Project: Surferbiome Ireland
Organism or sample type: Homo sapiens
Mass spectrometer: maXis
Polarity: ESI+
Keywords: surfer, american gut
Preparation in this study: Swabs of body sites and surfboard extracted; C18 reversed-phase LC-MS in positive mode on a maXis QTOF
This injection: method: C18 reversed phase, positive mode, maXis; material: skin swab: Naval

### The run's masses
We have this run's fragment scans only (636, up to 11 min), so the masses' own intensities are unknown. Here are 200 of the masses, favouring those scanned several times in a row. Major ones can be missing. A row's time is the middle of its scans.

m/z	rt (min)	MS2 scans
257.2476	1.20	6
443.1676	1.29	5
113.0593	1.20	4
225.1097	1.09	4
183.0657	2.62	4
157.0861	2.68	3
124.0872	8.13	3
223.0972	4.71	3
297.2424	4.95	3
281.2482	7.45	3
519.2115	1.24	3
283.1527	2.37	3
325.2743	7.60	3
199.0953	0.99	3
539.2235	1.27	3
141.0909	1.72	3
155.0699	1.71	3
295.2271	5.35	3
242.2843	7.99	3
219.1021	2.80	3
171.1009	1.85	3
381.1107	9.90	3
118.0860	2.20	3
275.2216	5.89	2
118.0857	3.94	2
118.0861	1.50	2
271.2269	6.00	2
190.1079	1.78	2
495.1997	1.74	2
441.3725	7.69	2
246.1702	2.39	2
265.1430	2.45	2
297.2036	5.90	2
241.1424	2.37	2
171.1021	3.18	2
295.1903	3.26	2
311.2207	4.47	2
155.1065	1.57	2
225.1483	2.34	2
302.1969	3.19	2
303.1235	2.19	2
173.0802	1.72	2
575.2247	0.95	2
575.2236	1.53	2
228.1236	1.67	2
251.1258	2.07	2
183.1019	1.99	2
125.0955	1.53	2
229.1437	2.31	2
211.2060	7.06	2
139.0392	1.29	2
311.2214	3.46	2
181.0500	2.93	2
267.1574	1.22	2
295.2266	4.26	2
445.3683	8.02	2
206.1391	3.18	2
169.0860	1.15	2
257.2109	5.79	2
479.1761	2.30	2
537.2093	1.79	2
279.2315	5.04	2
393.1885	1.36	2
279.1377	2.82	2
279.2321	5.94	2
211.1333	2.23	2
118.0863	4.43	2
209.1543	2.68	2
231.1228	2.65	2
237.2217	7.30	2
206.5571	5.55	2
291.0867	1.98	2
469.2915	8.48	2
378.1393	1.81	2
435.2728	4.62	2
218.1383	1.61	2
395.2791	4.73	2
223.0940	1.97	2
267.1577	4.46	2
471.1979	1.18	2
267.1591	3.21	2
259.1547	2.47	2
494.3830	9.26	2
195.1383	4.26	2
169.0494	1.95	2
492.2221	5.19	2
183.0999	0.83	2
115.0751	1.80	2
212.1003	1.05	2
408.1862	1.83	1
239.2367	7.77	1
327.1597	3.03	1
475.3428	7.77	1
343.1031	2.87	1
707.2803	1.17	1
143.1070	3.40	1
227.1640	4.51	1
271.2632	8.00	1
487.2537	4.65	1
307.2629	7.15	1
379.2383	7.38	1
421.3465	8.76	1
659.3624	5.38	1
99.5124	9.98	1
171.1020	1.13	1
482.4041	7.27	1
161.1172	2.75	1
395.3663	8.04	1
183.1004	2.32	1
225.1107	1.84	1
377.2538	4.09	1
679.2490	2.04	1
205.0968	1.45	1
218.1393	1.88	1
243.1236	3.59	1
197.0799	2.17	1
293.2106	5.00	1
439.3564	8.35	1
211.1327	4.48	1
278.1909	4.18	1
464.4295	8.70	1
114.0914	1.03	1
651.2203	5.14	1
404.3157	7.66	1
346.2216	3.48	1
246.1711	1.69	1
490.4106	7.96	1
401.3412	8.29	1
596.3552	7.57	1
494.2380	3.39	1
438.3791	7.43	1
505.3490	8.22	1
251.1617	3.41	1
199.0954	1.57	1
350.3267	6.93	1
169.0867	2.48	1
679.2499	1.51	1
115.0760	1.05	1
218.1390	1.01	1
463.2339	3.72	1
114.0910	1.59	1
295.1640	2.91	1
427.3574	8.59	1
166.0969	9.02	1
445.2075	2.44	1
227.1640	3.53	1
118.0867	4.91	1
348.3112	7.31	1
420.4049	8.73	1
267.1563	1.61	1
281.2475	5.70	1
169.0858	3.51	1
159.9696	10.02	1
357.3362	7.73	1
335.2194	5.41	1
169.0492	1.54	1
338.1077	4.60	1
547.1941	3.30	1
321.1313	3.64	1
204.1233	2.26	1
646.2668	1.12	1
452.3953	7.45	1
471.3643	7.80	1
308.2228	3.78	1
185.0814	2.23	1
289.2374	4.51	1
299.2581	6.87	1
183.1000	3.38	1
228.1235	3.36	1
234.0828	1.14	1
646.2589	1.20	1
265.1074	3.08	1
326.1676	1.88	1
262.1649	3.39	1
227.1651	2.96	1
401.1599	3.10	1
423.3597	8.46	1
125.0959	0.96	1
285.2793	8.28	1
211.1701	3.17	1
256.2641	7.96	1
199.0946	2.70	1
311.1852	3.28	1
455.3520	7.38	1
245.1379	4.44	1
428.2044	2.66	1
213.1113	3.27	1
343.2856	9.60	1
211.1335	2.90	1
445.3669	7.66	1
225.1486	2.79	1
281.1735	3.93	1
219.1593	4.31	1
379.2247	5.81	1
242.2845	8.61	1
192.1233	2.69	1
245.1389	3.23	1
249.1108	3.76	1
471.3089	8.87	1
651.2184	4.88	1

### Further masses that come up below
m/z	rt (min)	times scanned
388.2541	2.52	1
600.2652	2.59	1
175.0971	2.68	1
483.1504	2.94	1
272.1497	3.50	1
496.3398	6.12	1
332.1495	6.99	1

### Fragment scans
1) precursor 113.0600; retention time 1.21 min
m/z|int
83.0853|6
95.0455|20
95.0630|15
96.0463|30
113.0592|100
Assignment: Likely formula C6H8O2 ([M+H]+, ion C6H9O2+).

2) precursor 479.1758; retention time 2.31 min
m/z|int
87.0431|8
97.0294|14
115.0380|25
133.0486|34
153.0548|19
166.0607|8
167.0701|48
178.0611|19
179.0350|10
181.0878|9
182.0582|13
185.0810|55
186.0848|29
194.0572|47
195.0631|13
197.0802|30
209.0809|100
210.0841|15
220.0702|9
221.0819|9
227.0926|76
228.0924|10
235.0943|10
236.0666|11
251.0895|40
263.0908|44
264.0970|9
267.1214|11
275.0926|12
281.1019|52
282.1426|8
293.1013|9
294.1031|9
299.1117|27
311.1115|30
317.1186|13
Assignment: Formula C20H30O13, ion [M+H]+. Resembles Kelampayoside A (COc1cc(OC2OC(COC3OCC(O)(CO)C3O)C(O)C(O)C2O)cc(OC)c1OC) but not peak for peak; possibly an isomer. Could also be 2-[(3,4,5-trihydroxyoxan-2-yl)oxymethyl]-6-(3,4,5-trimethoxyphenoxy)oxane-3,4,5-triol (COc1cc(OC2OC(COC3OCC(O)C(O)C3O)C(O)C(O)C2O)cc(OC)c1OC).
Fragment ions:
- m/z 87.0431 C4H7O2+
- m/z 97.0294 C5H5O2+
- m/z 115.0380 C5H7O3+
- m/z 133.0486 C5H9O4+
- m/z 153.0548 C8H9O3+
- m/z 167.0701 C9H11O3+
- m/z 179.0350 C9H7O4+
- m/z 182.0582 C9H10O4+•
- m/z 185.0810 C9H13O4+
- m/z 194.0572 C10H10O4+•
- m/z 197.0802 C10H13O4+
- m/z 209.0809 C11H13O4+
- m/z 221.0819 C12H13O4+
- m/z 227.0926 C11H15O5+
- m/z 236.0666 C12H12O5+•
- m/z 263.0908 C14H15O5+
- m/z 281.1019 C14H17O6+
- m/z 299.1117 C14H19O7+
- m/z 311.1115 C15H19O7+

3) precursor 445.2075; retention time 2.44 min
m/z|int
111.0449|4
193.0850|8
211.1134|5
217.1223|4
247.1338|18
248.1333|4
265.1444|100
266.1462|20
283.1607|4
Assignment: C21H32O10, [M+H]+: CC(C=CC1(O)C2(C)COC1(C)CC(OC1OC(CO)C(O)C(O)C1O)C2)=CC(=O)O or an isomer (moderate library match).
Fragment ions:
- m/z 111.0449 C6H7O2+
- m/z 193.0850 C11H13O3+
- m/z 217.1223 C14H17O2+
- m/z 247.1338 C15H19O3+
- m/z 265.1444 C15H21O4+

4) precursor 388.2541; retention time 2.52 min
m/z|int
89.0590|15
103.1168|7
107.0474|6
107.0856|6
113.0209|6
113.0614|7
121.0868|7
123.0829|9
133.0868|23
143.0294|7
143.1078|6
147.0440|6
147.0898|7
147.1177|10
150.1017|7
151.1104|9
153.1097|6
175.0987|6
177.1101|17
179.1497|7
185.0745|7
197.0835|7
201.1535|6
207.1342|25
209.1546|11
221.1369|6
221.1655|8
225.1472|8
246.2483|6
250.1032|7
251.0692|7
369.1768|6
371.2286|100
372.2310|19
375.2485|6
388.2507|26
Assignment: [M+NH4]+ of C16H34O9, probably Octaethylene glycol, OCCOCCOCCOCCOCCOCCOCCOCCO. Likely class: Organooxygen compounds. A better scan would help confirm this.
Fragment ions:
- m/z 89.0590 C4H9O2+
- m/z 107.0856 C8H11+
- m/z 121.0868 C5H13O3+
- m/z 133.0868 C6H13O3+
- m/z 147.0440 C9H7O2+
- m/z 147.1177 C11H15+
- m/z 209.1546 C13H21O2+
- m/z 225.1472 C13H21O3+
- m/z 371.2286 C16H35O9+ loss of NH3
- m/z 388.2507 C16H38NO9+ precursor
Structure candidates for C16H34O9 [M+NH4]+, most likely first:
- Octaethylene glycol, OCCOCCOCCOCCOCCOCCOCCOCCO (81%)
- none of these (19%)

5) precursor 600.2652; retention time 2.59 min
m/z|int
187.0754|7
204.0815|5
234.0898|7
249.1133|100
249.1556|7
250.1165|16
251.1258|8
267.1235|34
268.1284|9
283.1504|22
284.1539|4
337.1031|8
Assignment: Tentatively Lyoniresinol 9'-glucoside, COc1cc(C2c3c(cc(OC)c(O)c3OC)CC(CO)C2COC2OC(CO)C(O)C(O)C2O)cc(OC)c1O or a related isomer (C28H38O13, [M+NH4]+). Likely class: Lignan glycosides.
Fragment ions:
- m/z 187.0754 C12H11O2+
- m/z 204.0815 C15H10N+
- m/z 249.1133 C14H17O4+
- m/z 267.1235 C14H19O5+

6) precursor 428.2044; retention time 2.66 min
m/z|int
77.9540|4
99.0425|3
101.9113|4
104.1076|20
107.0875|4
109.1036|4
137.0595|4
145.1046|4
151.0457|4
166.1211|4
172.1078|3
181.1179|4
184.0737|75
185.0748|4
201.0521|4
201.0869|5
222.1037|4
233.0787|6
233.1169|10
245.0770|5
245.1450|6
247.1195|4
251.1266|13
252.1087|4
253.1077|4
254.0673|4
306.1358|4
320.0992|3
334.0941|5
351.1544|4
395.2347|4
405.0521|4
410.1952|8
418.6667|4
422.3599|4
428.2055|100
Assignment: Likely the lipid LPC 9:1;O2 (C17H34NO9P, [M+H]+). A better scan would help confirm this.
Fragment ions:
- m/z 104.1076 C5H14NO+
- m/z 137.0595 C8H9O2+
- m/z 184.0737 C5H15NO4P+
- m/z 201.0521 C5H14O6P+
- m/z 233.0787 C6H18O7P+
- m/z 233.1169 C14H17O3+
- m/z 245.0770 C7H18O7P+
- m/z 251.1266 C14H19O4+
- m/z 410.1952 C17H33NO8P+ loss of H2O
- m/z 428.2055 C17H35NO9P+ precursor

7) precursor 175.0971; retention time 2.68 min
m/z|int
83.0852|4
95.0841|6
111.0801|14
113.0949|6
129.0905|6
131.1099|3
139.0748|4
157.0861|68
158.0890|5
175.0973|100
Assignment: Tentatively Suberic acid, O=C(O)CCCCCCC(=O)O or a related isomer (C8H14O4, [M+H]+). Likely class: Fatty Acyls.
Fragment ions:
- m/z 83.0852 C6H11+ loss of C2H4O4
- m/z 111.0801 C7H11O+ loss of CH2O2 + H2O
- m/z 129.0905 C7H13O2+ loss of CH2O2
- m/z 139.0748 C8H11O2+ loss of 2 H2O
- m/z 157.0861 C8H13O3+ loss of H2O
- m/z 175.0973 C8H15O4+ precursor
Structure candidates for C8H14O4 [M+H]+, most likely first:
- Suberic acid, O=C(O)CCCCCCC(=O)O (38%)
- none of these (62%)

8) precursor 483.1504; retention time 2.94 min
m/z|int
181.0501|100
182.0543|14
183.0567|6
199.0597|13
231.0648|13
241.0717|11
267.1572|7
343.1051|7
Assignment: Tentatively 4-Hydroxy-2-methoxyphenol 1-O-(6-O-syringoyl)glucoside, COc1cc(O)ccc1OC1OC(COC(=O)c2cc(OC)c(O)c(OC)c2)C(O)C(O)C1O or a related isomer (C22H26O12, [M+H]+).
Fragment ions:
- m/z 181.0501 C9H9O4+
- m/z 199.0597 C9H11O5+
- m/z 231.0648 C13H11O4+
- m/z 241.0717 C11H13O6+
Structure candidates for C22H26O12 [M+H]+, most likely first:
- 4-Hydroxy-2-methoxyphenol 1-O-(6-O-syringoyl)glucoside, COc1cc(O)ccc1OC1OC(COC(=O)c2cc(OC)c(O)c(OC)c2)C(O)C(O)C1O (20%)
- COc1cc(OC2OC(COC(=O)c3cc(OC)c(O)c(OC)c3)C(O)C(O)C2O)ccc1O (11%)
- none of these (69%)

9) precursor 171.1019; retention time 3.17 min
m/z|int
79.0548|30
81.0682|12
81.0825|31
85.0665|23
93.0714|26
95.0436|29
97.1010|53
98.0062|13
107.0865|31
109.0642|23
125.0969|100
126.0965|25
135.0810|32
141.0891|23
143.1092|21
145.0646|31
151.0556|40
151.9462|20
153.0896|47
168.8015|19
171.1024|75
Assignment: Likely formula C9H14O3 ([M+H]+, ion C9H15O3+).

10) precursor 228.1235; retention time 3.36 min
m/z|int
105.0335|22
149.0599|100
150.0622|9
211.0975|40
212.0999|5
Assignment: [M+NH4]+ of C11H14O4, probably 2-(2-Hydroxyethoxy)ethyl benzoate, O=C(OCCOCCO)c1ccccc1. Likely class: Benzene and substituted derivatives. A better scan would help confirm this.
Fragment ions:
- m/z 105.0335 C7H5O+ benzoyl
- m/z 149.0599 C9H9O2+
- m/z 211.0975 C11H15O4+ loss of NH3
Structure candidates for C11H14O4 [M+NH4]+, most likely first:
- 2-(2-Hydroxyethoxy)ethyl benzoate, O=C(OCCOCCO)c1ccccc1 (71%)
- none of these (29%)

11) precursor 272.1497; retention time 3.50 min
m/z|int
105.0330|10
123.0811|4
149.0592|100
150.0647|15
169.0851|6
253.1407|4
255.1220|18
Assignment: [M+NH4]+ of C13H18O5, probably 2-[2-(2-hydroxyethoxy)ethoxy]ethyl benzoate, O=C(OCCOCCOCCO)c1ccccc1.
Fragment ions:
- m/z 105.0330 C7H5O+ benzoyl
- m/z 123.0811 C8H11O+
- m/z 149.0592 C9H9O2+
- m/z 169.0851 C9H13O3+
- m/z 255.1220 C13H19O5+ loss of NH3
Structure candidates for C13H18O5 [M+NH4]+, most likely first:
- 2-[2-(2-hydroxyethoxy)ethoxy]ethyl benzoate, O=C(OCCOCCOCCO)c1ccccc1 (71%)
- none of these (29%)

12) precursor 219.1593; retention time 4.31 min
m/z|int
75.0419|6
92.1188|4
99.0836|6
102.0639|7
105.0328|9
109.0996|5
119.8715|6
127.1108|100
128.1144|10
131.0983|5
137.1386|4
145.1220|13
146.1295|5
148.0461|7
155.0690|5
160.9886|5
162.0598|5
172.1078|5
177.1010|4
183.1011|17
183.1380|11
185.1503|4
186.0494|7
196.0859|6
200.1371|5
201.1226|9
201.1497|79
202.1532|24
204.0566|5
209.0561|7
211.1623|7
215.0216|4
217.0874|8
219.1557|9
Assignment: A weak lead: MG 8:0, C11H22O4, [M+H]+. A better scan would help confirm this.
Fragment ions:
- m/z 127.1108 C8H15O+ loss of C3H8O3
- m/z 145.1220 C8H17O2+ loss of C3H6O2
- m/z 183.1380 C11H19O2+ loss of 2 H2O
- m/z 201.1497 C11H21O3+ loss of H2O

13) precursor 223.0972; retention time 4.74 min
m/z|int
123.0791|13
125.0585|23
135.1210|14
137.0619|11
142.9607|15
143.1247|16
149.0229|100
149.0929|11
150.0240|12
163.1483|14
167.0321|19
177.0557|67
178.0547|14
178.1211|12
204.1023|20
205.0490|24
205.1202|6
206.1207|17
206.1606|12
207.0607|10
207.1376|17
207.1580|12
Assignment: Likely formula C12H14O4 ([M+H]+, ion C12H15O4+).

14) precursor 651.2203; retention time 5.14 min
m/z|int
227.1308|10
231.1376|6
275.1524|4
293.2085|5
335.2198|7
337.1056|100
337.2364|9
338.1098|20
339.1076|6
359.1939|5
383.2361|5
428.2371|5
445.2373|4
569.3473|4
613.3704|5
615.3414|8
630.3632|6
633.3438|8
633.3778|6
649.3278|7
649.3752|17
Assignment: [2M+Na]+ of C18H18O5, probably Diethylene glycol dibenzoate, O=C(OCCOCCOC(=O)c1ccccc1)c1ccccc1. This ion alone may not settle the call.
Fragment ions:
- m/z 231.1376 C15H19O2+

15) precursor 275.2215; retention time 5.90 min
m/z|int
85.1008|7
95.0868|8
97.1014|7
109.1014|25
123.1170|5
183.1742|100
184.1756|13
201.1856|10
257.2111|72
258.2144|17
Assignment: Likely the lipid MG 12:0 (C15H30O4, [M+H]+).
Fragment ions:
- m/z 85.1008 C6H13+
- m/z 97.1014 C7H13+
- m/z 109.1014 C8H13+
- m/z 123.1170 C9H15+
- m/z 183.1742 C12H23O+ loss of C3H8O3
- m/z 201.1856 C12H25O2+ loss of C3H6O2
- m/z 257.2111 C15H29O3+ loss of H2O

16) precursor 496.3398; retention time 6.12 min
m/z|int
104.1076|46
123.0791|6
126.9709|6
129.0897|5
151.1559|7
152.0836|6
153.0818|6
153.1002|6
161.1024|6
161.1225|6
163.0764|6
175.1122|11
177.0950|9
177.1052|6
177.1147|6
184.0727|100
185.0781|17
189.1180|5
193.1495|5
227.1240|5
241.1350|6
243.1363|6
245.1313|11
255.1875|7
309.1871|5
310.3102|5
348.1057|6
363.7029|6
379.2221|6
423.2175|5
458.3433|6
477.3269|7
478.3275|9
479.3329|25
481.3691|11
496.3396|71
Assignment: lysophosphatidylcholine; LPC 16:0; C24H50NO7P; [M+H]+.
Fragment ions:
- m/z 104.1076 C5H14NO+
- m/z 163.0764 C10H11O2+
- m/z 175.1122 C12H15O+
- m/z 184.0727 C5H15NO4P+
- m/z 243.1363 C9H24O5P+
- m/z 310.3102 C20H40NO+
- m/z 379.2221 C18H36O6P+
- m/z 478.3275 C24H49NO6P+ loss of H2O
- m/z 496.3396 C24H51NO7P+ precursor

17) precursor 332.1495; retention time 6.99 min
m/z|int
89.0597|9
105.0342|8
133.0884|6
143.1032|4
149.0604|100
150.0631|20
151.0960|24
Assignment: [M+NH4]+ of C18H18O5; probably Diethylene glycol dibenzoate, O=C(OCCOCCOC(=O)c1ccccc1)c1ccccc1 or a near isomer.
Fragment ions:
- m/z 105.0342 C7H5O+
- m/z 149.0604 C9H9O2+
- m/z 151.0960 C6H15O4+
Structure candidates for C18H18O5 [M+NH4]+, most likely first:
- Diethylene glycol dibenzoate, O=C(OCCOCCOC(=O)c1ccccc1)c1ccccc1 (48%)
- none of these (52%)

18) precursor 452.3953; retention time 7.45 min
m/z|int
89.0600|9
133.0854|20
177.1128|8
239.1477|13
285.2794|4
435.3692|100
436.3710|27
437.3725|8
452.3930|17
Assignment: Tentatively CCCCCCCCCCCCCCOCCOCCOCCOCCOCCO or a related isomer (C24H50O6, [M+NH4]+). Likely class: Organooxygen compounds.
Fragment ions:
- m/z 239.1477 C10H23O6+
- m/z 435.3692 C24H51O6+ loss of NH3
- m/z 452.3930 C24H54NO6+ precursor

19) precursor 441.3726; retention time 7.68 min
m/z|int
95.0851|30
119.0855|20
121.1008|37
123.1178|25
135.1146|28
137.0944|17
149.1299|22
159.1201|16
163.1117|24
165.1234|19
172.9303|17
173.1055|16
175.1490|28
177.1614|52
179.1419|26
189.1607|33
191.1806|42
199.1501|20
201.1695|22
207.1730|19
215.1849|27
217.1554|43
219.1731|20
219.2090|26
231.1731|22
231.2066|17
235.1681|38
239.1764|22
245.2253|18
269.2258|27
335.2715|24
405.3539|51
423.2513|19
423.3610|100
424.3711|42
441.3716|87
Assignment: Likely formula C30H48O2 ([M+H]+, ion C30H49O2+).

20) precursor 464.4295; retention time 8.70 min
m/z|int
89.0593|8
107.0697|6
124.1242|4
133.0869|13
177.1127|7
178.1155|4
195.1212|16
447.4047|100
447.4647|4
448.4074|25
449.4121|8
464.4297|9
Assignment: Tentatively 2-[2-[2-(2-octadecoxyethoxy)ethoxy]ethoxy]ethanol, CCCCCCCCCCCCCCCCCCOCCOCCOCCOCCO or a related isomer (C26H54O5, [M+NH4]+). Likely class: Organooxygen compounds.
Fragment ions:
- m/z 107.0697 C4H11O3+
- m/z 447.4047 C26H55O5+ loss of NH3
- m/z 464.4297 C26H58NO5+ precursor

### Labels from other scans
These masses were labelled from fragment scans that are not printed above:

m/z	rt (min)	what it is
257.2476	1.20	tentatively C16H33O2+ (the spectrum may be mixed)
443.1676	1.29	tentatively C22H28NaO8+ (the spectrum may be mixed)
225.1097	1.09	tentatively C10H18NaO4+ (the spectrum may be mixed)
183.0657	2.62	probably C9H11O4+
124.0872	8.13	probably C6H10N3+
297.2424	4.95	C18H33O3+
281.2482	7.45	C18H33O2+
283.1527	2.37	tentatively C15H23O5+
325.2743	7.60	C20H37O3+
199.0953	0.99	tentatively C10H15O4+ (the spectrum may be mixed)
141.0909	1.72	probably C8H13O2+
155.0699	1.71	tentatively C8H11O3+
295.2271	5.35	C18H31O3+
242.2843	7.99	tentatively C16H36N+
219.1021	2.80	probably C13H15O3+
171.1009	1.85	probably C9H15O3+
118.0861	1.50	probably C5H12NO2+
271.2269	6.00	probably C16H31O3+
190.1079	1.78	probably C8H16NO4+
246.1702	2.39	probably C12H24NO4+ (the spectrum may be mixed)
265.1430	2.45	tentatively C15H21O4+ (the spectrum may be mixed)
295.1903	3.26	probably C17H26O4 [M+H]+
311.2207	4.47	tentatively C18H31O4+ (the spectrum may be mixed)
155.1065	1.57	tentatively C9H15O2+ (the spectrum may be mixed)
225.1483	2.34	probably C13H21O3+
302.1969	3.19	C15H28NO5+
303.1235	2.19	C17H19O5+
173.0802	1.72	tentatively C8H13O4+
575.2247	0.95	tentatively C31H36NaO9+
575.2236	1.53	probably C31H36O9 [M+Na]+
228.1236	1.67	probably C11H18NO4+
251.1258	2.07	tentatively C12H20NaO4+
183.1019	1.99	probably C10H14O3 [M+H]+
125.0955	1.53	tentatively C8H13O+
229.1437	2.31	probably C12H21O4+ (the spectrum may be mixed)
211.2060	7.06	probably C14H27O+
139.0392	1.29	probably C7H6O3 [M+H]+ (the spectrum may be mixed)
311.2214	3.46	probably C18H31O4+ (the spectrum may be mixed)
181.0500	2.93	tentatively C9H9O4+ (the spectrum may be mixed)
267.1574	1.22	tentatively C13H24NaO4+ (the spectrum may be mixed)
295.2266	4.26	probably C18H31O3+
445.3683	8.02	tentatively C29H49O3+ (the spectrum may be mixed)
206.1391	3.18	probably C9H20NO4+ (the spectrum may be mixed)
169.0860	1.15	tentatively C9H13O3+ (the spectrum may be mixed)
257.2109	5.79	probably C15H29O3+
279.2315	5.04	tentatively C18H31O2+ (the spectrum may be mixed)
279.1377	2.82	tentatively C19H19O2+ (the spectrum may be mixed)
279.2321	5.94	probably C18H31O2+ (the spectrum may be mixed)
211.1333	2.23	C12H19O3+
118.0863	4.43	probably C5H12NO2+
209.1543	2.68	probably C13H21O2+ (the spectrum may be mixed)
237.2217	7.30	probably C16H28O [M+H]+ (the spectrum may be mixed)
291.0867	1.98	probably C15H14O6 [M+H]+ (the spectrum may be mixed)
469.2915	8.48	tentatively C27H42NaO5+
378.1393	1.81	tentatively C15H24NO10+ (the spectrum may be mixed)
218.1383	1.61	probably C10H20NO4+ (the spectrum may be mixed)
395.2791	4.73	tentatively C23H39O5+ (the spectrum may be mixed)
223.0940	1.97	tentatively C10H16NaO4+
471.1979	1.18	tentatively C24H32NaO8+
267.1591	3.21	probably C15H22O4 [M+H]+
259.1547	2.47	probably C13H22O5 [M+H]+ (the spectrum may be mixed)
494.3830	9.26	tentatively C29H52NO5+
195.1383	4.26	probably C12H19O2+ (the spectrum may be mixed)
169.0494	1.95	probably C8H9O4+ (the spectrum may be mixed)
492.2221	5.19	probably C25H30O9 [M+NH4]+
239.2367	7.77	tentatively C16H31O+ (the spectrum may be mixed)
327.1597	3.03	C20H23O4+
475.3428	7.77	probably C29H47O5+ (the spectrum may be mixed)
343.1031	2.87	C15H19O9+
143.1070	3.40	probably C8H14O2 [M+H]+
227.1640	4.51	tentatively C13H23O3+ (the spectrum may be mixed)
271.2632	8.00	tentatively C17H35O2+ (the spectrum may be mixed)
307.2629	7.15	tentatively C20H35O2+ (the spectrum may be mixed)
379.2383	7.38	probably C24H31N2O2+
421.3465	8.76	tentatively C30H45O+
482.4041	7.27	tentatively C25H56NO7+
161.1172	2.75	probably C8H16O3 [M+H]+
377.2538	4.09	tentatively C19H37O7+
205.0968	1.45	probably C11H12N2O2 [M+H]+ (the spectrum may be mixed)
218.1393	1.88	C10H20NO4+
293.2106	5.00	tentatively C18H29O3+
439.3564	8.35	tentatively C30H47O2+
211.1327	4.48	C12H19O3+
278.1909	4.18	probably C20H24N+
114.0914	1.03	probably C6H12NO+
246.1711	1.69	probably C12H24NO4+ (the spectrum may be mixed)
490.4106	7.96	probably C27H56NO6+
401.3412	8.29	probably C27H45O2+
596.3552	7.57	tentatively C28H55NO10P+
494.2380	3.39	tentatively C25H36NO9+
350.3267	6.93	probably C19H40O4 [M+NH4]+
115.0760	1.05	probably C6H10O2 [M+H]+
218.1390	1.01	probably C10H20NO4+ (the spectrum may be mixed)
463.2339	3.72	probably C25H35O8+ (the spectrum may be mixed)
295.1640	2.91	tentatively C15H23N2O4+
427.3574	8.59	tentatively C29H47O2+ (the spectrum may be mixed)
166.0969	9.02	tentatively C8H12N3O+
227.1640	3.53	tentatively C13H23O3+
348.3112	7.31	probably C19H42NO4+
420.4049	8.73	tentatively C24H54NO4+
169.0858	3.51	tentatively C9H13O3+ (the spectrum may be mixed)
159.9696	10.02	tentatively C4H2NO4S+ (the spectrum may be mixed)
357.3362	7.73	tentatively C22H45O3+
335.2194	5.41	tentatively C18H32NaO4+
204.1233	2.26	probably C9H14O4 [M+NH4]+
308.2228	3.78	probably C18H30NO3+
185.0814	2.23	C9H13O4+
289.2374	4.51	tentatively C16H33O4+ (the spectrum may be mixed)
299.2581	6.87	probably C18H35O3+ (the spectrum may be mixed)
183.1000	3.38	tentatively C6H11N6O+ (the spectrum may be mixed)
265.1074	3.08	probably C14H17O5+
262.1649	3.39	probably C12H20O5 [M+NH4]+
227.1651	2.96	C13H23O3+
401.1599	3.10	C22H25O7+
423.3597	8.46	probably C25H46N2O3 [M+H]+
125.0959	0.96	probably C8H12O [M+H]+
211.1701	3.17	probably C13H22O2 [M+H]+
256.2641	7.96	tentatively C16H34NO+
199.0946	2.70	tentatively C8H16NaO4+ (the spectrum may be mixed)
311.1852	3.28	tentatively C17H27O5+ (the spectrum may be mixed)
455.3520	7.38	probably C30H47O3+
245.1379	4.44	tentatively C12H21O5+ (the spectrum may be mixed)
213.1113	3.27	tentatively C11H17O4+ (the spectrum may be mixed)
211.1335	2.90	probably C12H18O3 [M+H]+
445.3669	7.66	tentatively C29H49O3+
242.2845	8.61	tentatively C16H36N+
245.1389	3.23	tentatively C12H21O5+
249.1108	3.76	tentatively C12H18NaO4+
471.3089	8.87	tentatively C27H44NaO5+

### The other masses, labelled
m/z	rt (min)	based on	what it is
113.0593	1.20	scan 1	probably C6H8O2 [M+H]+
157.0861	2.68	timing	probably [M+H-H2O]+ of the molecule that gives 175.0971 (tentatively Suberic acid or an isomer)
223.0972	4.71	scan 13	probably C12H14O4 [M+H]+
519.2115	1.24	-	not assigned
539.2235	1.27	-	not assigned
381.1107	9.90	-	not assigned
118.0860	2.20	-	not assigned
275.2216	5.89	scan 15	likely MG 12:0, C15H30O4 [M+H]+
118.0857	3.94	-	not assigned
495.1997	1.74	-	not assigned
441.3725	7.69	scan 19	probably C30H48O2 [M+H]+
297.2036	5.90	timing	probably [M+Na]+ of the molecule that gives 275.2216 (likely MG 12:0)
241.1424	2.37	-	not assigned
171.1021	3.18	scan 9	probably C9H14O3 [M+H]+
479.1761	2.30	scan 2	tentatively Kelampayoside A or an isomer, C20H30O13 [M+H]+
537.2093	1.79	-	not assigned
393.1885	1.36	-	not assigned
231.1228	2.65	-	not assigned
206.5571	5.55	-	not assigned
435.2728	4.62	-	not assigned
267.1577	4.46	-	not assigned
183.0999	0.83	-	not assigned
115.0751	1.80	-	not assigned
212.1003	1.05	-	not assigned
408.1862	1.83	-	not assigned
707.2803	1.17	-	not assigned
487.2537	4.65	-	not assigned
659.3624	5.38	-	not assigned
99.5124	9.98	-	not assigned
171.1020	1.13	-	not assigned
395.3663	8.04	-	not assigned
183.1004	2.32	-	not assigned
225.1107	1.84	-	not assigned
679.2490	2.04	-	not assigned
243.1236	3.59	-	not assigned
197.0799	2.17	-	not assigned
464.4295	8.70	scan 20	tentatively 2-[2-[2-(2-octadecoxyethoxy)ethoxy]ethoxy]ethanol or an isomer, C26H54O5 [M+NH4]+, usually a lab contaminant
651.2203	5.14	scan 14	likely Diethylene glycol dibenzoate, C18H18O5 [2M+Na]+, usually a lab contaminant
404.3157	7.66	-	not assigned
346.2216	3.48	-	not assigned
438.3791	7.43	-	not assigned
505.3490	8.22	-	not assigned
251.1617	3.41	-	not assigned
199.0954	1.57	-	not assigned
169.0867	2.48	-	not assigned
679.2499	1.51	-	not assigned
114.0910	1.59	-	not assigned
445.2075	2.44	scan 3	tentatively CC(C=CC1(O)C2(C)COC1(C)CC(OC1OC(CO)C(O)C(O)C1O)C2)=CC(=O)O or an isomer, C21H32O10 [M+H]+
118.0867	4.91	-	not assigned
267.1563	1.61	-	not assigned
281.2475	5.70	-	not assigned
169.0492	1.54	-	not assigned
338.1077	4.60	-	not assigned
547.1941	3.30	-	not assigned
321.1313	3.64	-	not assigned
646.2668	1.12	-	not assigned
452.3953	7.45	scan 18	tentatively CCCCCCCCCCCCCCOCCOCCOCCOCCOCCO or an isomer, C24H50O6 [M+NH4]+, usually a lab contaminant
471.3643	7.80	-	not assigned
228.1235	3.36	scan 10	likely 2-(2-Hydroxyethoxy)ethyl benzoate, C11H14O4 [M+NH4]+, usually a lab contaminant
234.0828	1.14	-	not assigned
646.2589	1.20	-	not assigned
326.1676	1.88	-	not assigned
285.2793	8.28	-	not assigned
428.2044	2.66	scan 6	likely LPC 9:1;O2, C17H34NO9P [M+H]+
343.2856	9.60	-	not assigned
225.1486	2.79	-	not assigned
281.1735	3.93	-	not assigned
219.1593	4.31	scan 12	tentatively MG 8:0, C11H22O4 [M+H]+
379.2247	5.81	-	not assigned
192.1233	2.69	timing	probably [M+NH4]+ of the molecule that gives 175.0971 (tentatively Suberic acid or an isomer)
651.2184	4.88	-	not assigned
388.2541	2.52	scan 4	likely Octaethylene glycol, C16H34O9 [M+NH4]+, usually a lab contaminant
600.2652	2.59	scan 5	tentatively Lyoniresinol 9'-glucoside or an isomer, C28H38O13 [M+NH4]+
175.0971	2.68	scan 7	tentatively Suberic acid or an isomer, C8H14O4 [M+H]+
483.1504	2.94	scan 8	tentatively 4-Hydroxy-2-methoxyphenol 1-O-(6-O-syringoyl)glucoside or an isomer, C22H26O12 [M+H]+
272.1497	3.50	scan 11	likely 2-[2-(2-hydroxyethoxy)ethoxy]ethyl benzoate, C13H18O5 [M+NH4]+, usually a lab contaminant
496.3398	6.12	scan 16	LPC 16:0, C24H50NO7P [M+H]+
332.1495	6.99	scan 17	likely Diethylene glycol dibenzoate or an isomer, C18H18O5 [M+NH4]+, usually a lab contaminant

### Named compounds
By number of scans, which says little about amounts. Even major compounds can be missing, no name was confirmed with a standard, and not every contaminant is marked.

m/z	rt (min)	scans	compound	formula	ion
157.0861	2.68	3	tentatively Suberic acid or an isomer	C8H14O4	probably [M+H-H2O]+
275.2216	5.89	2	likely MG 12:0	C15H30O4	[M+H]+
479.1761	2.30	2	tentatively Kelampayoside A or an isomer	C20H30O13	[M+H]+
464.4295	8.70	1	tentatively 2-[2-[2-(2-octadecoxyethoxy)ethoxy]ethoxy]ethanol or an isomer, usually a lab contaminant	C26H54O5	[M+NH4]+
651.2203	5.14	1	likely Diethylene glycol dibenzoate, usually a lab contaminant	C18H18O5	[2M+Na]+
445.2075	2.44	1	tentatively CC(C=CC1(O)C2(C)COC1(C)CC(OC1OC(CO)C(O)C(O)C1O)C2)=CC(=O)O or an isomer	C21H32O10	[M+H]+
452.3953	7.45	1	tentatively CCCCCCCCCCCCCCOCCOCCOCCOCCOCCO or an isomer, usually a lab contaminant	C24H50O6	[M+NH4]+
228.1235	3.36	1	likely 2-(2-Hydroxyethoxy)ethyl benzoate, usually a lab contaminant	C11H14O4	[M+NH4]+
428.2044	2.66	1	likely LPC 9:1;O2	C17H34NO9P	[M+H]+
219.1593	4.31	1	tentatively MG 8:0	C11H22O4	[M+H]+
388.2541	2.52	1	likely Octaethylene glycol, usually a lab contaminant	C16H34O9	[M+NH4]+
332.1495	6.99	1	likely Diethylene glycol dibenzoate or an isomer, usually a lab contaminant	C18H18O5	[M+NH4]+
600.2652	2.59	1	tentatively Lyoniresinol 9'-glucoside or an isomer	C28H38O13	[M+NH4]+
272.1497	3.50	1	likely 2-[2-(2-hydroxyethoxy)ethoxy]ethyl benzoate, usually a lab contaminant	C13H18O5	[M+NH4]+
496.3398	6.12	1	LPC 16:0	C24H50NO7P	[M+H]+
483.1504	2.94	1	tentatively 4-Hydroxy-2-methoxyphenol 1-O-(6-O-syringoyl)glucoside or an isomer	C22H26O12	[M+H]+